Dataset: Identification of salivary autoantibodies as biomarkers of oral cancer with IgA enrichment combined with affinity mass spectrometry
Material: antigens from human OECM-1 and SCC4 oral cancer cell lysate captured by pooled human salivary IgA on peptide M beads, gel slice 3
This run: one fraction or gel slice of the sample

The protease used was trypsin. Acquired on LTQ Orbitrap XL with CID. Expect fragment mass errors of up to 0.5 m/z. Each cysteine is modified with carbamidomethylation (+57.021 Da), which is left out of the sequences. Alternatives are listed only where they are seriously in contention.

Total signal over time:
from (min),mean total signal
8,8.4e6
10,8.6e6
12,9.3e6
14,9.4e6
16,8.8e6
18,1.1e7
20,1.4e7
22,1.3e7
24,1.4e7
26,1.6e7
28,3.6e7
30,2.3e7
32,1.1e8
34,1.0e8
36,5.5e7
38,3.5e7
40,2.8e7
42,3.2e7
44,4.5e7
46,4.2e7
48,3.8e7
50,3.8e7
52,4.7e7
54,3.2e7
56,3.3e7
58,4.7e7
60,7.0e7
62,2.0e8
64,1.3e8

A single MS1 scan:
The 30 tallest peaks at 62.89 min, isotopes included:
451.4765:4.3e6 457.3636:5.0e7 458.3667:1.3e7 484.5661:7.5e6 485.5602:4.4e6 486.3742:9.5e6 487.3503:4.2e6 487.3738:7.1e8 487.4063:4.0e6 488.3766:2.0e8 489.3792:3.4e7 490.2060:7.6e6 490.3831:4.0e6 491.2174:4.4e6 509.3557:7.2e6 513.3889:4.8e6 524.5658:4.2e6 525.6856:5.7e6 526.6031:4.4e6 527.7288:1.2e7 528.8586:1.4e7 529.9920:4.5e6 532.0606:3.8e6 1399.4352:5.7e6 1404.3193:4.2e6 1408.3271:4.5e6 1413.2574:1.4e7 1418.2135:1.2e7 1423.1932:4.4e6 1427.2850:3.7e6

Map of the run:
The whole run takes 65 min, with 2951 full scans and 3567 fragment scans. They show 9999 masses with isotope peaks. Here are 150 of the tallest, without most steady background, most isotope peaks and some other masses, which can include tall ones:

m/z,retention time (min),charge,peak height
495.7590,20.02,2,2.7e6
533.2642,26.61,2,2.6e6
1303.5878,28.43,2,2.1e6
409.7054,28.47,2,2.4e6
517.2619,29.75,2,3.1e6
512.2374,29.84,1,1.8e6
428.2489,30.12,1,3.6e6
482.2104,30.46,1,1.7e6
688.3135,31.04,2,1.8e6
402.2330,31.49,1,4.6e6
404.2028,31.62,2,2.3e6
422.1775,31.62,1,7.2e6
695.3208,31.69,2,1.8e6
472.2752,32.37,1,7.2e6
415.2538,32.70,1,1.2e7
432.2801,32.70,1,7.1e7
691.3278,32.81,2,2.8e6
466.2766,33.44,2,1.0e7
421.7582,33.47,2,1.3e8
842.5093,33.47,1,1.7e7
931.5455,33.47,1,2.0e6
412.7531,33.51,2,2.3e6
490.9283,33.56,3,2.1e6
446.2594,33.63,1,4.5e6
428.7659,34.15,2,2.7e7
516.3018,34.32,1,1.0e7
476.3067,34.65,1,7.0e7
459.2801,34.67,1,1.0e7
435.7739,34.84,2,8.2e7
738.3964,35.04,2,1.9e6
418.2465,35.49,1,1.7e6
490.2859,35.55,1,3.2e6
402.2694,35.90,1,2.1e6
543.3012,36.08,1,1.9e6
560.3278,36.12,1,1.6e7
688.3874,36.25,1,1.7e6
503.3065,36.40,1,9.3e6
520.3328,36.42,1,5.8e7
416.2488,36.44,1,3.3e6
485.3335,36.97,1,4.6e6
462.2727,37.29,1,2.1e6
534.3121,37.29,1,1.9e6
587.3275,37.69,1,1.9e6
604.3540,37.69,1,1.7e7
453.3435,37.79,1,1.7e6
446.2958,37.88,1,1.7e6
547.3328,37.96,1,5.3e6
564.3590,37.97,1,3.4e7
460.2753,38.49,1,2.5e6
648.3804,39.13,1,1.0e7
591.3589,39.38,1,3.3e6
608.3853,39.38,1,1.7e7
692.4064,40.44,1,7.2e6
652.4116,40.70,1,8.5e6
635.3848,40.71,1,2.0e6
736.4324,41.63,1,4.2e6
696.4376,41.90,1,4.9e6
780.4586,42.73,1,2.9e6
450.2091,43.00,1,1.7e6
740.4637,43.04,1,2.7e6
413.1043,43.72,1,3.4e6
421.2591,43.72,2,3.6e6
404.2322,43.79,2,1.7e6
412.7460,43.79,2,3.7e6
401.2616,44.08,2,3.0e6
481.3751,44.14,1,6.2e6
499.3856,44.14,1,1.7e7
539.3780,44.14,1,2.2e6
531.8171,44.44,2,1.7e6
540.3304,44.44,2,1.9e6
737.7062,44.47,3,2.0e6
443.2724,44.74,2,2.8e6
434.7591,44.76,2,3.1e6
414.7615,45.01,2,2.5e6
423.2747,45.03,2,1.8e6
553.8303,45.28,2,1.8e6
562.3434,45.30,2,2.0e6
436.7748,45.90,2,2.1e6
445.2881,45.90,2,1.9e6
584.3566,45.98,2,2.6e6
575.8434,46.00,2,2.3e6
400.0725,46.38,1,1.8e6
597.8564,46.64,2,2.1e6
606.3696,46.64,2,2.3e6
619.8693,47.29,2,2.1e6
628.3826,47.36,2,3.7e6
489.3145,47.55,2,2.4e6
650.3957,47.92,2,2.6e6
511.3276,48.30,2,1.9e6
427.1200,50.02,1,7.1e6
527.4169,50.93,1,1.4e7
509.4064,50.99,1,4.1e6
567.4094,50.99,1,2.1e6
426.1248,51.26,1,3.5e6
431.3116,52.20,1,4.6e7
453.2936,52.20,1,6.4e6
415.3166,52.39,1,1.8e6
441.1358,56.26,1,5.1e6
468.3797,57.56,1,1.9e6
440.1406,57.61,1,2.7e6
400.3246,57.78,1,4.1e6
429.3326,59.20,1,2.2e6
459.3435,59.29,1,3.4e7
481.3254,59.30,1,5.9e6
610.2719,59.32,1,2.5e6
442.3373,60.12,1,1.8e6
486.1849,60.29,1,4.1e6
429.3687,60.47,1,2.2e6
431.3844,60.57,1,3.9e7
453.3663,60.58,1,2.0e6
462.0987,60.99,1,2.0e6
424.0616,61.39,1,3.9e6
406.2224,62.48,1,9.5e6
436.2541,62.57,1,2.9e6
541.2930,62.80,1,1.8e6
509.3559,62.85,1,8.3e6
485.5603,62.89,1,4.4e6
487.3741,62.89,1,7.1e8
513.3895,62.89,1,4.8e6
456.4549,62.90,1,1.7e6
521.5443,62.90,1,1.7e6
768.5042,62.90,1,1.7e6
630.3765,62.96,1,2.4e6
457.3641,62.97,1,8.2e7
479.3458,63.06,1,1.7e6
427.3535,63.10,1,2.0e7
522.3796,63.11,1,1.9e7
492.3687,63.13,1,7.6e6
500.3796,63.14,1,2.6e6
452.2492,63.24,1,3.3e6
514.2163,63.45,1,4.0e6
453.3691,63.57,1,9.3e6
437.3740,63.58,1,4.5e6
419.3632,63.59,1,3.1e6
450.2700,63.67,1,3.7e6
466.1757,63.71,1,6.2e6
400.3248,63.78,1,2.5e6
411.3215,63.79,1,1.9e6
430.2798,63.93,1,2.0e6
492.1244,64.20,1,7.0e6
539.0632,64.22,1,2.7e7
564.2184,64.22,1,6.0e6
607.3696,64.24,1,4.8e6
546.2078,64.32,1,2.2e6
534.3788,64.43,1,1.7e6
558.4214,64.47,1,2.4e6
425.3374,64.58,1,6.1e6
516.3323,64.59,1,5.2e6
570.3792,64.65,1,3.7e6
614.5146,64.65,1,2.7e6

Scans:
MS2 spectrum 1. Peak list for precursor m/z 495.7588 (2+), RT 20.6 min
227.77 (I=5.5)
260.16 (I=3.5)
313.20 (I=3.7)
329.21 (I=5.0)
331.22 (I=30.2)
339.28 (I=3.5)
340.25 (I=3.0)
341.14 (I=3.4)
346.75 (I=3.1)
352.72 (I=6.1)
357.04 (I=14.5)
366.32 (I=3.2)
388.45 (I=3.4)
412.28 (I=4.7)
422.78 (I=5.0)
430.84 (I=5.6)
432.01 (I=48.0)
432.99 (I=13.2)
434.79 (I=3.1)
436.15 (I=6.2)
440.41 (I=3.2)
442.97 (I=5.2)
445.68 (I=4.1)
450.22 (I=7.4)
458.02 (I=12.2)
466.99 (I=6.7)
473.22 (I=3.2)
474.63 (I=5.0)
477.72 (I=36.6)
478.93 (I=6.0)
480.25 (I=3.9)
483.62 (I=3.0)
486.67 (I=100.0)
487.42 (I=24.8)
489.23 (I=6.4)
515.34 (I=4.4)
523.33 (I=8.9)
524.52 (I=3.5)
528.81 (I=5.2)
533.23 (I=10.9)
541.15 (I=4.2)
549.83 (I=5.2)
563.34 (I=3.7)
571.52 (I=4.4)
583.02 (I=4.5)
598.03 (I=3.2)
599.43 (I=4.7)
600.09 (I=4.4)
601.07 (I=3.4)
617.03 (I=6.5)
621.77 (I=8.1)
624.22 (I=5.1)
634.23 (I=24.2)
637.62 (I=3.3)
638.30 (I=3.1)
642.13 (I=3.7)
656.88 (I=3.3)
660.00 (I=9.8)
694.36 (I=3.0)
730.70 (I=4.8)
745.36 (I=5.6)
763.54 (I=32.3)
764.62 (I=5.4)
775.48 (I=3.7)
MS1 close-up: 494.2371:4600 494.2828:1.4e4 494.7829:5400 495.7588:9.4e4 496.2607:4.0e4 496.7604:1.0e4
Proposed peptide: AGVETTTPSK [near certain]
Assignments:
* 331.22 = y3+
* 432.01 = y4+
* 533.23 = y5+
* 634.23 = y6+
* 763.54 = y7+
* 357.04 = b4+
* 458.02 = b5+
* 660.00 = b7+
* 541.15 = b6-H2O+
* 642.13 = b7-H2O+
* 486.67 = prec-H2O++
* 432.99 = y4+ 13C
* 764.62 = y7+ 13C

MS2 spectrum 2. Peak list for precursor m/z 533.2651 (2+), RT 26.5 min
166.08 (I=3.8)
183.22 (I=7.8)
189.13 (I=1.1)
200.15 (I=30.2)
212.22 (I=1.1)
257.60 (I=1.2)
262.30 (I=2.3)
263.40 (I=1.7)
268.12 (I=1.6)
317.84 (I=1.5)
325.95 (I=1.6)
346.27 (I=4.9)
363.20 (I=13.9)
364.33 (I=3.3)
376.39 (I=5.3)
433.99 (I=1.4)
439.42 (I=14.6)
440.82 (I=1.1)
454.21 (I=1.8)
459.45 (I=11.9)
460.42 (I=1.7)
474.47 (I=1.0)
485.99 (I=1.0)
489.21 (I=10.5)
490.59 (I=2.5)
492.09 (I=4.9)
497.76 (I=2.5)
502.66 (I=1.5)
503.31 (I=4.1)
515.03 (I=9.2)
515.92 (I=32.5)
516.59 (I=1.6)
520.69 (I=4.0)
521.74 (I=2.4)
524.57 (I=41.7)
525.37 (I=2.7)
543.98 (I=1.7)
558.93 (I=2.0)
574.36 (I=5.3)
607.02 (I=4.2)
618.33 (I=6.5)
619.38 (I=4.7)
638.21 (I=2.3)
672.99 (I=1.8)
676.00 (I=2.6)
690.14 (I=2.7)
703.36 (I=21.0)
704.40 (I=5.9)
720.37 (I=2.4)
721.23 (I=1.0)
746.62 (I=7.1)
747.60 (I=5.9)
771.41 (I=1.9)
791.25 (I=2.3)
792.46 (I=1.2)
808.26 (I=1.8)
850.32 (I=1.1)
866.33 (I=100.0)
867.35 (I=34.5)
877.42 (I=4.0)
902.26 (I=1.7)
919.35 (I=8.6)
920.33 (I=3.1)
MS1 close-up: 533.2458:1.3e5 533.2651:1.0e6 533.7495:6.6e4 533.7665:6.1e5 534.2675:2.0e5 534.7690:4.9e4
Proposed peptide: AQYEDIAQK [near certain]
Assignments:
* 459.45 = y4+
* 574.36 = y5+
* 703.36 = y6+
* 866.33 = y7+
* 497.76 = y8++
* 200.15 = b2+
* 363.20 = b3+
* 492.09 = b4+
* 720.37 = b6+
* 791.25 = b7+
* 919.35 = b8+
* 183.22 = b2-NH3+
* 489.21 = y8-H2O++ or y8-NH3++
* 524.57 = prec-H2O++
* 364.33 = b3+ 13C
* 460.42 = y4+ 13C
* 704.40 = y6+ 13C
* 721.23 = b6+ 13C
* 867.35 = y7+ 13C
* 920.33 = b8+ 13C

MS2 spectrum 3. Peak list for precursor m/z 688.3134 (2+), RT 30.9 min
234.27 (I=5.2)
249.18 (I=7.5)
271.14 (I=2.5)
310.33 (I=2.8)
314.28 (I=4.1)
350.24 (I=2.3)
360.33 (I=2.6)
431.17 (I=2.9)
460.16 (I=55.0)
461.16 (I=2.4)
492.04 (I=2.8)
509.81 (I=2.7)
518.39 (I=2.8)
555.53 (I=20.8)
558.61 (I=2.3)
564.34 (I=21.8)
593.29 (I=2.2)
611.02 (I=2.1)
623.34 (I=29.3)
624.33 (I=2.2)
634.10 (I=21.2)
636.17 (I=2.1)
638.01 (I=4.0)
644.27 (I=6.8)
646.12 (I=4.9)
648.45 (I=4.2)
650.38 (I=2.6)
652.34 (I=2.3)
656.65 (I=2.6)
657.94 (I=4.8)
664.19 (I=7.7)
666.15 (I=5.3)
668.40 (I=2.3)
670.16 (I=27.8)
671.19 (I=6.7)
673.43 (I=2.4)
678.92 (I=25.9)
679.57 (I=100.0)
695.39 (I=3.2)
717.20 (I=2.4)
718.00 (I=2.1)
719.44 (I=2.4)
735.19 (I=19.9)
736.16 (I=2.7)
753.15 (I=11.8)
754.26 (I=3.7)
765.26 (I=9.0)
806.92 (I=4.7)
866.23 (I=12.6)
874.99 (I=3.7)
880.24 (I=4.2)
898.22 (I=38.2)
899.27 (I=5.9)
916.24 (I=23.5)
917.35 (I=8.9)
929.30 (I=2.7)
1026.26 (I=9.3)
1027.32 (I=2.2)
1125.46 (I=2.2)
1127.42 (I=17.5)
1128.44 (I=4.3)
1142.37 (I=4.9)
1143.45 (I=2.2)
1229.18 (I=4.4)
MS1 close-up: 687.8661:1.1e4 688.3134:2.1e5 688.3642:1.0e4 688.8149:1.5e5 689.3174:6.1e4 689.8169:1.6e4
Proposed peptide: TFTCTAAYPESK [near certain]
Assignments:
* 460.16 = y4+
* 623.34 = y5+
* 765.26 = y7+
* 866.23 = y8+
* 1026.26 = y9+
* 1127.42 = y10+
* 564.34 = y10++
* 249.18 = b2+
* 350.24 = b3+
* 611.02 = b5+
* 753.15 = b7+
* 916.24 = b8+
* 1142.37 = b10+
* 492.04 = b4-H2O+
* 593.29 = b5-H2O+
* 664.19 = b6-H2O+
* 735.19 = b7-H2O+
* 898.22 = b8-H2O+
* 679.57 = prec-H2O++
* 461.16 = y4+ 13C
* 624.33 = y5+ 13C
* 736.16 = b7-H2O+ 13C
* 754.26 = b7+ 13C
* 899.27 = b8-H2O+ 13C
* 917.35 = b8+ 13C
* 1027.32 = y9+ 13C
* 1128.44 = y10+ 13C
* 1143.45 = b10+ 13C

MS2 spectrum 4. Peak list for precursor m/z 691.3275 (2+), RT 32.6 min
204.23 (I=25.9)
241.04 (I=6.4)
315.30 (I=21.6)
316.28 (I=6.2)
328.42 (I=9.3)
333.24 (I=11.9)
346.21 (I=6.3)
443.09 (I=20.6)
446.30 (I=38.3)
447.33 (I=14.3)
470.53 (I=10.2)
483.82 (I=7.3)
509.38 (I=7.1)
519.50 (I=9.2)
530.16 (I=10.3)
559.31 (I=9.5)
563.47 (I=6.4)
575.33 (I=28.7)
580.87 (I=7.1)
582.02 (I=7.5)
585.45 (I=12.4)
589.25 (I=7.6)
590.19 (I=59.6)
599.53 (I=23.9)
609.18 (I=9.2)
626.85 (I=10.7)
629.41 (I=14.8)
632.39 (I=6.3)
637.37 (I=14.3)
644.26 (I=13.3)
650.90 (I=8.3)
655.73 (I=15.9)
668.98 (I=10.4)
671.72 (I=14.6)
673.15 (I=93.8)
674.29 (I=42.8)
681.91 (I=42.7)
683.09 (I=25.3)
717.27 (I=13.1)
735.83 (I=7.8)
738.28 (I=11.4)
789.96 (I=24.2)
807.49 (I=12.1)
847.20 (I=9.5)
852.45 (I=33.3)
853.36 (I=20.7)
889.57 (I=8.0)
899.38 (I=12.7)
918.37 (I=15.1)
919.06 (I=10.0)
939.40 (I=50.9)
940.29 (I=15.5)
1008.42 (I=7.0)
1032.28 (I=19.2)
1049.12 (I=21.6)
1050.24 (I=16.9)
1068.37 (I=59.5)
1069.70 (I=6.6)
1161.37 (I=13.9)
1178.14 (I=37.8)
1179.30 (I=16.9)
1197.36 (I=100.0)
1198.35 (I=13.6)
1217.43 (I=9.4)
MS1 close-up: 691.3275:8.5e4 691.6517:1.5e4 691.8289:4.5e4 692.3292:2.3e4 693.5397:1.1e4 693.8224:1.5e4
Proposed peptide: ALEESNYELEGK [near certain]
Assignments:
* 204.23 = y2+
* 333.24 = y3+
* 446.30 = y4+
* 575.33 = y5+
* 738.28 = y6+
* 852.45 = y7+
* 939.40 = y8+
* 1068.37 = y9+
* 1197.36 = y10+
* 599.53 = y10++
* 655.73 = y11++
* 443.09 = b4+
* 530.16 = b5+
* 644.26 = b6+
* 918.37 = b8-H2O+
* 1032.28 = b9-NH3+
* 1161.37 = b10-NH3+
* 1217.43 = b11-H2O+
* 681.91 = prec-H2O++
* 447.33 = y4+ 13C
* 853.36 = y7+ 13C
* 940.29 = y8+ 13C
* 1198.35 = y10+ 13C

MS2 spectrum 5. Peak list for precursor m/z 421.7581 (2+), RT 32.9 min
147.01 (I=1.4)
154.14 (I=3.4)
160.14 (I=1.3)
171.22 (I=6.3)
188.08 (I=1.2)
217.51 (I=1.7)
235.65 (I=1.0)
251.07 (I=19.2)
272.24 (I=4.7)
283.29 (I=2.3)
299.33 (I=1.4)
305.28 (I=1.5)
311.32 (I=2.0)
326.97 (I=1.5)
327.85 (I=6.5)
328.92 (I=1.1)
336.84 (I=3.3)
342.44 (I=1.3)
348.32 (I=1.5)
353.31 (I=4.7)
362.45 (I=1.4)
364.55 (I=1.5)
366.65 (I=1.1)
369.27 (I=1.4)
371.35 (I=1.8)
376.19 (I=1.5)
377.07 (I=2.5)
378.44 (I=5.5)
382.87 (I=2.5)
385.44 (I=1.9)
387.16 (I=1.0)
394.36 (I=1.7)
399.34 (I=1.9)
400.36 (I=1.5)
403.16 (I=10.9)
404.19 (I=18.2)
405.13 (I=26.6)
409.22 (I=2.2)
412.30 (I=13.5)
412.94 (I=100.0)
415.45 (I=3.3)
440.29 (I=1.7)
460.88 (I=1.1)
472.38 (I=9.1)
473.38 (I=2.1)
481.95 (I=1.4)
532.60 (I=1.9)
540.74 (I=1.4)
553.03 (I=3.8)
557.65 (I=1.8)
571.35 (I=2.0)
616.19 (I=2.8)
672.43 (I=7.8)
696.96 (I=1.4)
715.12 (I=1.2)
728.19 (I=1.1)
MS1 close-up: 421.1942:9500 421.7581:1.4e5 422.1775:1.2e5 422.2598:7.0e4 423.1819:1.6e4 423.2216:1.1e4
Proposed peptide: VATVSLPR [very likely]
Assignments:
* 472.38 = y4+
* 672.43 = y6+
* 336.84 = y6++
* 171.22 = b2+
* 327.85 = y6-H2O++
* 154.14 = b2-NH3+
* 353.31 = b4-H2O+
* 412.94 = prec-H2O++
* 473.38 = y4+ 13C

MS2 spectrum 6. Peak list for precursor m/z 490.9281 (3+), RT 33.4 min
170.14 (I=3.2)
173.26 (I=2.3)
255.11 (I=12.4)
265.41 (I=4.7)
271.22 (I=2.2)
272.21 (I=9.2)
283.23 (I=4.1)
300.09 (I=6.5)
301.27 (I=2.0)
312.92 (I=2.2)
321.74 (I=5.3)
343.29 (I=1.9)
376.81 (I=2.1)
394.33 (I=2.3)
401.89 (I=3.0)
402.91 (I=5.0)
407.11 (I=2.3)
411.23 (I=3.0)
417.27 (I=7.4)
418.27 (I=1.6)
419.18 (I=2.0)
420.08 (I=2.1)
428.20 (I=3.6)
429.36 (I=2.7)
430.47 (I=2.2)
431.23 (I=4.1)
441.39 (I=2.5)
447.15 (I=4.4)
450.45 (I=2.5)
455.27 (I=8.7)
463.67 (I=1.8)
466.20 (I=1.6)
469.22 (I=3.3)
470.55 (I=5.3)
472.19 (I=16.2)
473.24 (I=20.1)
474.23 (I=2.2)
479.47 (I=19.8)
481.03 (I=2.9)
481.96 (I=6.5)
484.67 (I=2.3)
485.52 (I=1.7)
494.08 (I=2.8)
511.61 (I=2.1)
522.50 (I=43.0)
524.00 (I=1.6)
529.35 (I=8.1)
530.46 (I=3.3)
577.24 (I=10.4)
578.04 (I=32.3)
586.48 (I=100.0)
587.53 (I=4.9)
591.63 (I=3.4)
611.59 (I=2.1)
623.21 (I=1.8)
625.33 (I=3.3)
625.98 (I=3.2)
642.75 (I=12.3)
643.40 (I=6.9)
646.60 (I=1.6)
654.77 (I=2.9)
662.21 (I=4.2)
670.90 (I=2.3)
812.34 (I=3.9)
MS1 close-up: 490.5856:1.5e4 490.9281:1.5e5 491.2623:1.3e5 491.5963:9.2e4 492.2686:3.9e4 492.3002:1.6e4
Proposed peptide: WLQGSQELPREK [near certain]
Assignments:
* 529.35 = y4+
* 450.45 = y7++
* 522.50 = y9++
* 586.48 = y10++
* 642.75 = y11++
* 300.09 = b2+
* 428.20 = b3+
* 472.19 = b8++
* 577.24 = y10-H2O++
* 272.21 = a2+
* 530.46 = y4+ 13C

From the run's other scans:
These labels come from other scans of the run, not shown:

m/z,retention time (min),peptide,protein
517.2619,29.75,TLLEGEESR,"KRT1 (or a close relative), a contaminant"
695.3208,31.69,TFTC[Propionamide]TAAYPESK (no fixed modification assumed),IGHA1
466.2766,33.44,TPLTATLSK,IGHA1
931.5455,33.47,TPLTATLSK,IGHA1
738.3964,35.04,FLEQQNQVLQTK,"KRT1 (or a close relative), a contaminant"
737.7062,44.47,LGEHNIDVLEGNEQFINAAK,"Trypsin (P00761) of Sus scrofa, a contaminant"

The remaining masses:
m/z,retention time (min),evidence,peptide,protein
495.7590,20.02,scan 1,AGVETTTPSK,IGLC2 (or a close relative)
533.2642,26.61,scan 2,AQYEDIAQK,"KRT1 (or a close relative), a contaminant"
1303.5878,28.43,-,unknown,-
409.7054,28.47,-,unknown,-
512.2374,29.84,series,"probably a PEG-type polymer or detergent, one of a series 44.026 Da apart in neutral mass",-
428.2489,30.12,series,"probably a PEG-type polymer or detergent, one of a series 44.026 Da apart in neutral mass",-
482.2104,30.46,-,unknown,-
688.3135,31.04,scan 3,TFTCTAAYPESK,IGHA1
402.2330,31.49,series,"probably a PEG-type polymer or detergent, one of a series 44.026 Da apart in neutral mass",-
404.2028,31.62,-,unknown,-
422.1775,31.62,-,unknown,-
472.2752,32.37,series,"probably a PEG-type polymer or detergent, one of a series 44.026 Da apart in neutral mass",-
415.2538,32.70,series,"probably a PEG-type polymer or detergent, one of a series 44.026 Da apart in neutral mass",-
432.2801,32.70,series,"probably a PEG-type polymer or detergent, one of a series 44.026 Da apart in neutral mass",-
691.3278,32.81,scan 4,ALEESNYELEGK,"KRT10 (or a close relative), a contaminant"
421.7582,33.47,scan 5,VATVSLPR,"Trypsin (P00761) of Sus scrofa, a contaminant"
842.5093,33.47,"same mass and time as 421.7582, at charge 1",VATVSLPR,"Trypsin (P00761) of Sus scrofa, a contaminant"
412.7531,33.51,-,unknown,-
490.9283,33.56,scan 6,WLQGSQELPREK,Immunoglobulin alpha-2 heavy chain (P0DOX2) (or a close relative)
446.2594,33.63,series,"probably a PEG-type polymer or detergent, one of a series 44.026 Da apart in neutral mass",-
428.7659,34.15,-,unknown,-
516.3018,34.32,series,"probably a PEG-type polymer or detergent, one of a series 44.026 Da apart in neutral mass",-
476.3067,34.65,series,"probably a PEG-type polymer or detergent, one of a series 44.026 Da apart in neutral mass",-
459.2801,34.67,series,"probably a PEG-type polymer or detergent, one of a series 44.026 Da apart in neutral mass",-
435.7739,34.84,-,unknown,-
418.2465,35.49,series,"probably a PEG-type polymer or detergent, one of a series 44.026 Da apart in neutral mass",-
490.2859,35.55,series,"probably a PEG-type polymer or detergent, one of a series 44.026 Da apart in neutral mass",-
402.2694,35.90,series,"probably a PEG-type polymer or detergent, one of a series 44.026 Da apart in neutral mass",-
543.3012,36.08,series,"probably a PEG-type polymer or detergent, one of a series 44.026 Da apart in neutral mass",-
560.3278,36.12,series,"probably a PEG-type polymer or detergent, one of a series 44.026 Da apart in neutral mass",-
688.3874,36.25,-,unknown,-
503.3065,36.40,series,"probably a PEG-type polymer or detergent, one of a series 44.026 Da apart in neutral mass",-
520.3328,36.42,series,"probably a PEG-type polymer or detergent, one of a series 44.026 Da apart in neutral mass",-
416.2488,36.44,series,"probably a PEG-type polymer or detergent, one of a series 44.026 Da apart in neutral mass",-
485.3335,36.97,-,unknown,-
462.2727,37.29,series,"probably a PEG-type polymer or detergent, one of a series 44.026 Da apart in neutral mass",-
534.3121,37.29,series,"probably a PEG-type polymer or detergent, one of a series 44.026 Da apart in neutral mass",-
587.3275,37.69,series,"probably a PEG-type polymer or detergent, one of a series 44.026 Da apart in neutral mass",-
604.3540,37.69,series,"probably a PEG-type polymer or detergent, one of a series 44.026 Da apart in neutral mass",-
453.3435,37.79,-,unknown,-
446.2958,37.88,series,"probably a PEG-type polymer or detergent, one of a series 44.026 Da apart in neutral mass",-
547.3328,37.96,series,"probably a PEG-type polymer or detergent, one of a series 44.026 Da apart in neutral mass",-
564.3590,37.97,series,"probably a PEG-type polymer or detergent, one of a series 44.026 Da apart in neutral mass",-
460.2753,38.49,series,"probably a PEG-type polymer or detergent, one of a series 44.026 Da apart in neutral mass",-
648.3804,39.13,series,"probably a PEG-type polymer or detergent, one of a series 44.026 Da apart in neutral mass",-
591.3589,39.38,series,"probably a PEG-type polymer or detergent, one of a series 44.026 Da apart in neutral mass",-
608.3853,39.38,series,"probably a PEG-type polymer or detergent, one of a series 44.026 Da apart in neutral mass",-
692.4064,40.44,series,"probably a PEG-type polymer or detergent, one of a series 44.026 Da apart in neutral mass",-
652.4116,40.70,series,"probably a PEG-type polymer or detergent, one of a series 44.026 Da apart in neutral mass",-
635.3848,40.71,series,"probably a PEG-type polymer or detergent, one of a series 44.026 Da apart in neutral mass",-
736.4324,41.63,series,"probably a PEG-type polymer or detergent, one of a series 44.026 Da apart in neutral mass",-
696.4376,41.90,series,"probably a PEG-type polymer or detergent, one of a series 44.026 Da apart in neutral mass",-
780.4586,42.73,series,"probably a PEG-type polymer or detergent, one of a series 44.026 Da apart in neutral mass",-
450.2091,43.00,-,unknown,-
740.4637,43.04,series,"probably a PEG-type polymer or detergent, one of a series 44.026 Da apart in neutral mass",-
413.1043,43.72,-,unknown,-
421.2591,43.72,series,"probably a PEG-type polymer or detergent, one of a series 44.026 Da apart in neutral mass",-
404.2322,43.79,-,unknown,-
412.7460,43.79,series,"probably a PEG-type polymer or detergent, one of a series 44.026 Da apart in neutral mass",-
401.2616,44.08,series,"probably a PEG-type polymer or detergent, one of a series 44.026 Da apart in neutral mass",-
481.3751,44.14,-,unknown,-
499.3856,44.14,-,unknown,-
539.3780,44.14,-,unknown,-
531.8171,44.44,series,"probably a PEG-type polymer or detergent, one of a series 44.026 Da apart in neutral mass",-
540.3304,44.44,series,"probably a PEG-type polymer or detergent, one of a series 44.026 Da apart in neutral mass",-
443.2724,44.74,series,"probably a PEG-type polymer or detergent, one of a series 44.026 Da apart in neutral mass",-
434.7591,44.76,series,"probably a PEG-type polymer or detergent, one of a series 44.026 Da apart in neutral mass",-
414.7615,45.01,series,"probably a PEG-type polymer or detergent, one of a series 44.026 Da apart in neutral mass",-
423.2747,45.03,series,"probably a PEG-type polymer or detergent, one of a series 44.026 Da apart in neutral mass",-
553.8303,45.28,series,"probably a PEG-type polymer or detergent, one of a series 44.026 Da apart in neutral mass",-
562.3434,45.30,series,"probably a PEG-type polymer or detergent, one of a series 44.026 Da apart in neutral mass",-
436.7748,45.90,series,"probably a PEG-type polymer or detergent, one of a series 44.026 Da apart in neutral mass",-
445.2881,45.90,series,"probably a PEG-type polymer or detergent, one of a series 44.026 Da apart in neutral mass",-
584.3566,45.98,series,"probably a PEG-type polymer or detergent, one of a series 44.026 Da apart in neutral mass",-
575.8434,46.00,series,"probably a PEG-type polymer or detergent, one of a series 44.026 Da apart in neutral mass",-
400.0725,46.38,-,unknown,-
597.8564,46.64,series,"probably a PEG-type polymer or detergent, one of a series 44.026 Da apart in neutral mass",-
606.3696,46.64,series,"probably a PEG-type polymer or detergent, one of a series 44.026 Da apart in neutral mass",-
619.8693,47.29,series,"probably a PEG-type polymer or detergent, one of a series 44.026 Da apart in neutral mass",-
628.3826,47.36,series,"probably a PEG-type polymer or detergent, one of a series 44.026 Da apart in neutral mass",-
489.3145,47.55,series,"probably a PEG-type polymer or detergent, one of a series 44.026 Da apart in neutral mass",-
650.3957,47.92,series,"probably a PEG-type polymer or detergent, one of a series 44.026 Da apart in neutral mass",-
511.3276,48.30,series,"probably a PEG-type polymer or detergent, one of a series 44.026 Da apart in neutral mass",-
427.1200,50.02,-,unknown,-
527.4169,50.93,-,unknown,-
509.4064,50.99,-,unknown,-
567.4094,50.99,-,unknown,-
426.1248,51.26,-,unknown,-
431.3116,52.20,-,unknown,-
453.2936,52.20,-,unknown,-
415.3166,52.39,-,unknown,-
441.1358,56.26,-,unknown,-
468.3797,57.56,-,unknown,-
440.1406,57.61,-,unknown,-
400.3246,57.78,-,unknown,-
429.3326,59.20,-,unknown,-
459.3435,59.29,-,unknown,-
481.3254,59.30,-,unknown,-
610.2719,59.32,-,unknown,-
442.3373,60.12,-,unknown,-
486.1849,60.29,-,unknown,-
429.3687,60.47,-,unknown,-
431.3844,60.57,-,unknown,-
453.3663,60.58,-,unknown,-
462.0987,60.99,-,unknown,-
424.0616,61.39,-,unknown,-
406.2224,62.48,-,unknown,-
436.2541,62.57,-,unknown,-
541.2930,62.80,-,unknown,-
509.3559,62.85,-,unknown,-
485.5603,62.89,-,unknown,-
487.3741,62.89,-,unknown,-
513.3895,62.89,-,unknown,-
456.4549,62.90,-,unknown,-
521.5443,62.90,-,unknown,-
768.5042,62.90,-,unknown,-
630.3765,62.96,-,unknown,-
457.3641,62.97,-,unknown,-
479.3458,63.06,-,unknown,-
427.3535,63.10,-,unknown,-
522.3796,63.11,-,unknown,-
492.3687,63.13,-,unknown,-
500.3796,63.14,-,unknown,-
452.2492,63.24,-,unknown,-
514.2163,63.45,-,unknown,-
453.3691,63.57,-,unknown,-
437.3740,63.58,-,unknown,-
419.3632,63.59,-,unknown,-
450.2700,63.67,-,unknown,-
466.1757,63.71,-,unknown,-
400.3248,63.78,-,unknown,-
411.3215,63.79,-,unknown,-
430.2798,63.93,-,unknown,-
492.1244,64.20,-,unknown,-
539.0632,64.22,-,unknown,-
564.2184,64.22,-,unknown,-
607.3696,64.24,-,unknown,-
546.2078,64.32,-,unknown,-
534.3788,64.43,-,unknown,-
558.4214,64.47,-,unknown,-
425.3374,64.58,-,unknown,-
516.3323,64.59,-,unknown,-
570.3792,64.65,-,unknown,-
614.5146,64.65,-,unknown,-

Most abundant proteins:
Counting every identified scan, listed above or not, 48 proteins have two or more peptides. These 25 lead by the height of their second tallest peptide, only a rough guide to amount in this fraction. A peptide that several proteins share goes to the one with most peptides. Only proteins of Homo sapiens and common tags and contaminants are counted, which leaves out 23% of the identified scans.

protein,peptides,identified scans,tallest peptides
"Trypsin (P00761, Sus scrofa), a common contaminant",9,65,1.3e8 5.5e7 2.0e6
"Immunoglobulin heavy constant alpha 1 (IGHA1, P01876)",6,35,1.0e7 8.7e6 1.8e6
"Keratin, type II cytoskeletal 1 (KRT1, P04264), a common contaminant",36,82,3.1e6 2.6e6 1.9e6
Immunoglobulin alpha-2 heavy chain (P0DOX2),12,34,5.6e6 2.1e6 1.6e6
"Keratin, type I cytoskeletal 10 (KRT10, P13645), a common contaminant",23,59,2.8e6 1.4e6 1.3e6
"Keratin, type I cytoskeletal 9 (KRT9, P35527), a common contaminant",13,28,1.2e6 1.0e6 4.7e5
"Keratin, type II cytoskeletal 2 epidermal (KRT2, P35908), a common contaminant",24,51,1.4e6 8.3e5 4.1e5
"Polymeric immunoglobulin receptor (PIGR, P01833)",17,45,6.8e5 4.5e5 2.7e5
"Actin, cytoplasmic 2 (ACTG1, P63261) (or a close relative)",9,16,4.4e5 4.3e5 3.9e5
Immunoglobulin lambda-1 light chain (P0DOX8) (or a close relative),5,13,8.4e5 2.9e5 4.0e4
"Immunoglobulin lambda constant 2 (IGLC2, P0DOY2) (or a close relative)",4,10,2.7e6 2.7e5 5.3e4
"Keratin, type II cytoskeletal 5 (KRT5, P13647), a common contaminant",8,15,3.8e5 2.3e5 1.1e5
"Keratin, type I cytoskeletal 14 (KRT14, P02533), a common contaminant",10,17,2.7e5 1.9e5 1.4e5
"Alpha-S2-casein (CSN1S2, P02663, Bos taurus), a common contaminant",4,4,3.1e5 1.4e5 9.0e4
"Kappa-casein (CSN3, P02668, Bos taurus), a common contaminant",2,3,2.8e5 1.3e5
"BPI fold-containing family B member 2 (BPIFB2, Q8N4F0)",4,6,2.0e5 1.1e5 5.3e4
"Integrin beta-1 (ITGB1, P05556)",5,7,1.7e5 1.0e5 9.0e4
"Staphylococcal nuclease domain-containing protein 1 (SND1, Q7KZF4)",6,10,1.4e5 9.4e4 7.4e4
"Neutrophil defensin 3 (DEFA3, P59666) (or a close relative)",2,3,2.4e5 9.1e4
"Alpha-S1-casein (CSN1S1, P02662, Bos taurus), a common contaminant",2,4,9.6e4 8.4e4
"Immunoglobulin J chain (JCHAIN, P01591)",3,9,1.5e6 8.2e4 3.5e4
"Heterogeneous nuclear ribonucleoprotein U (HNRNPU, Q00839)",3,5,8.1e4 7.0e4 5.4e4
"Sodium/potassium-transporting ATPase subunit alpha-1 (ATP1A1, P05023)",6,10,1.4e5 6.9e4 5.7e4
Immunoglobulin kappa light chain (P0DOX7) (or a close relative),4,9,1.4e5 6.7e4 5.8e4
"Albumin (ALB, P02768)",4,8,8.5e4 6.6e4 4.3e4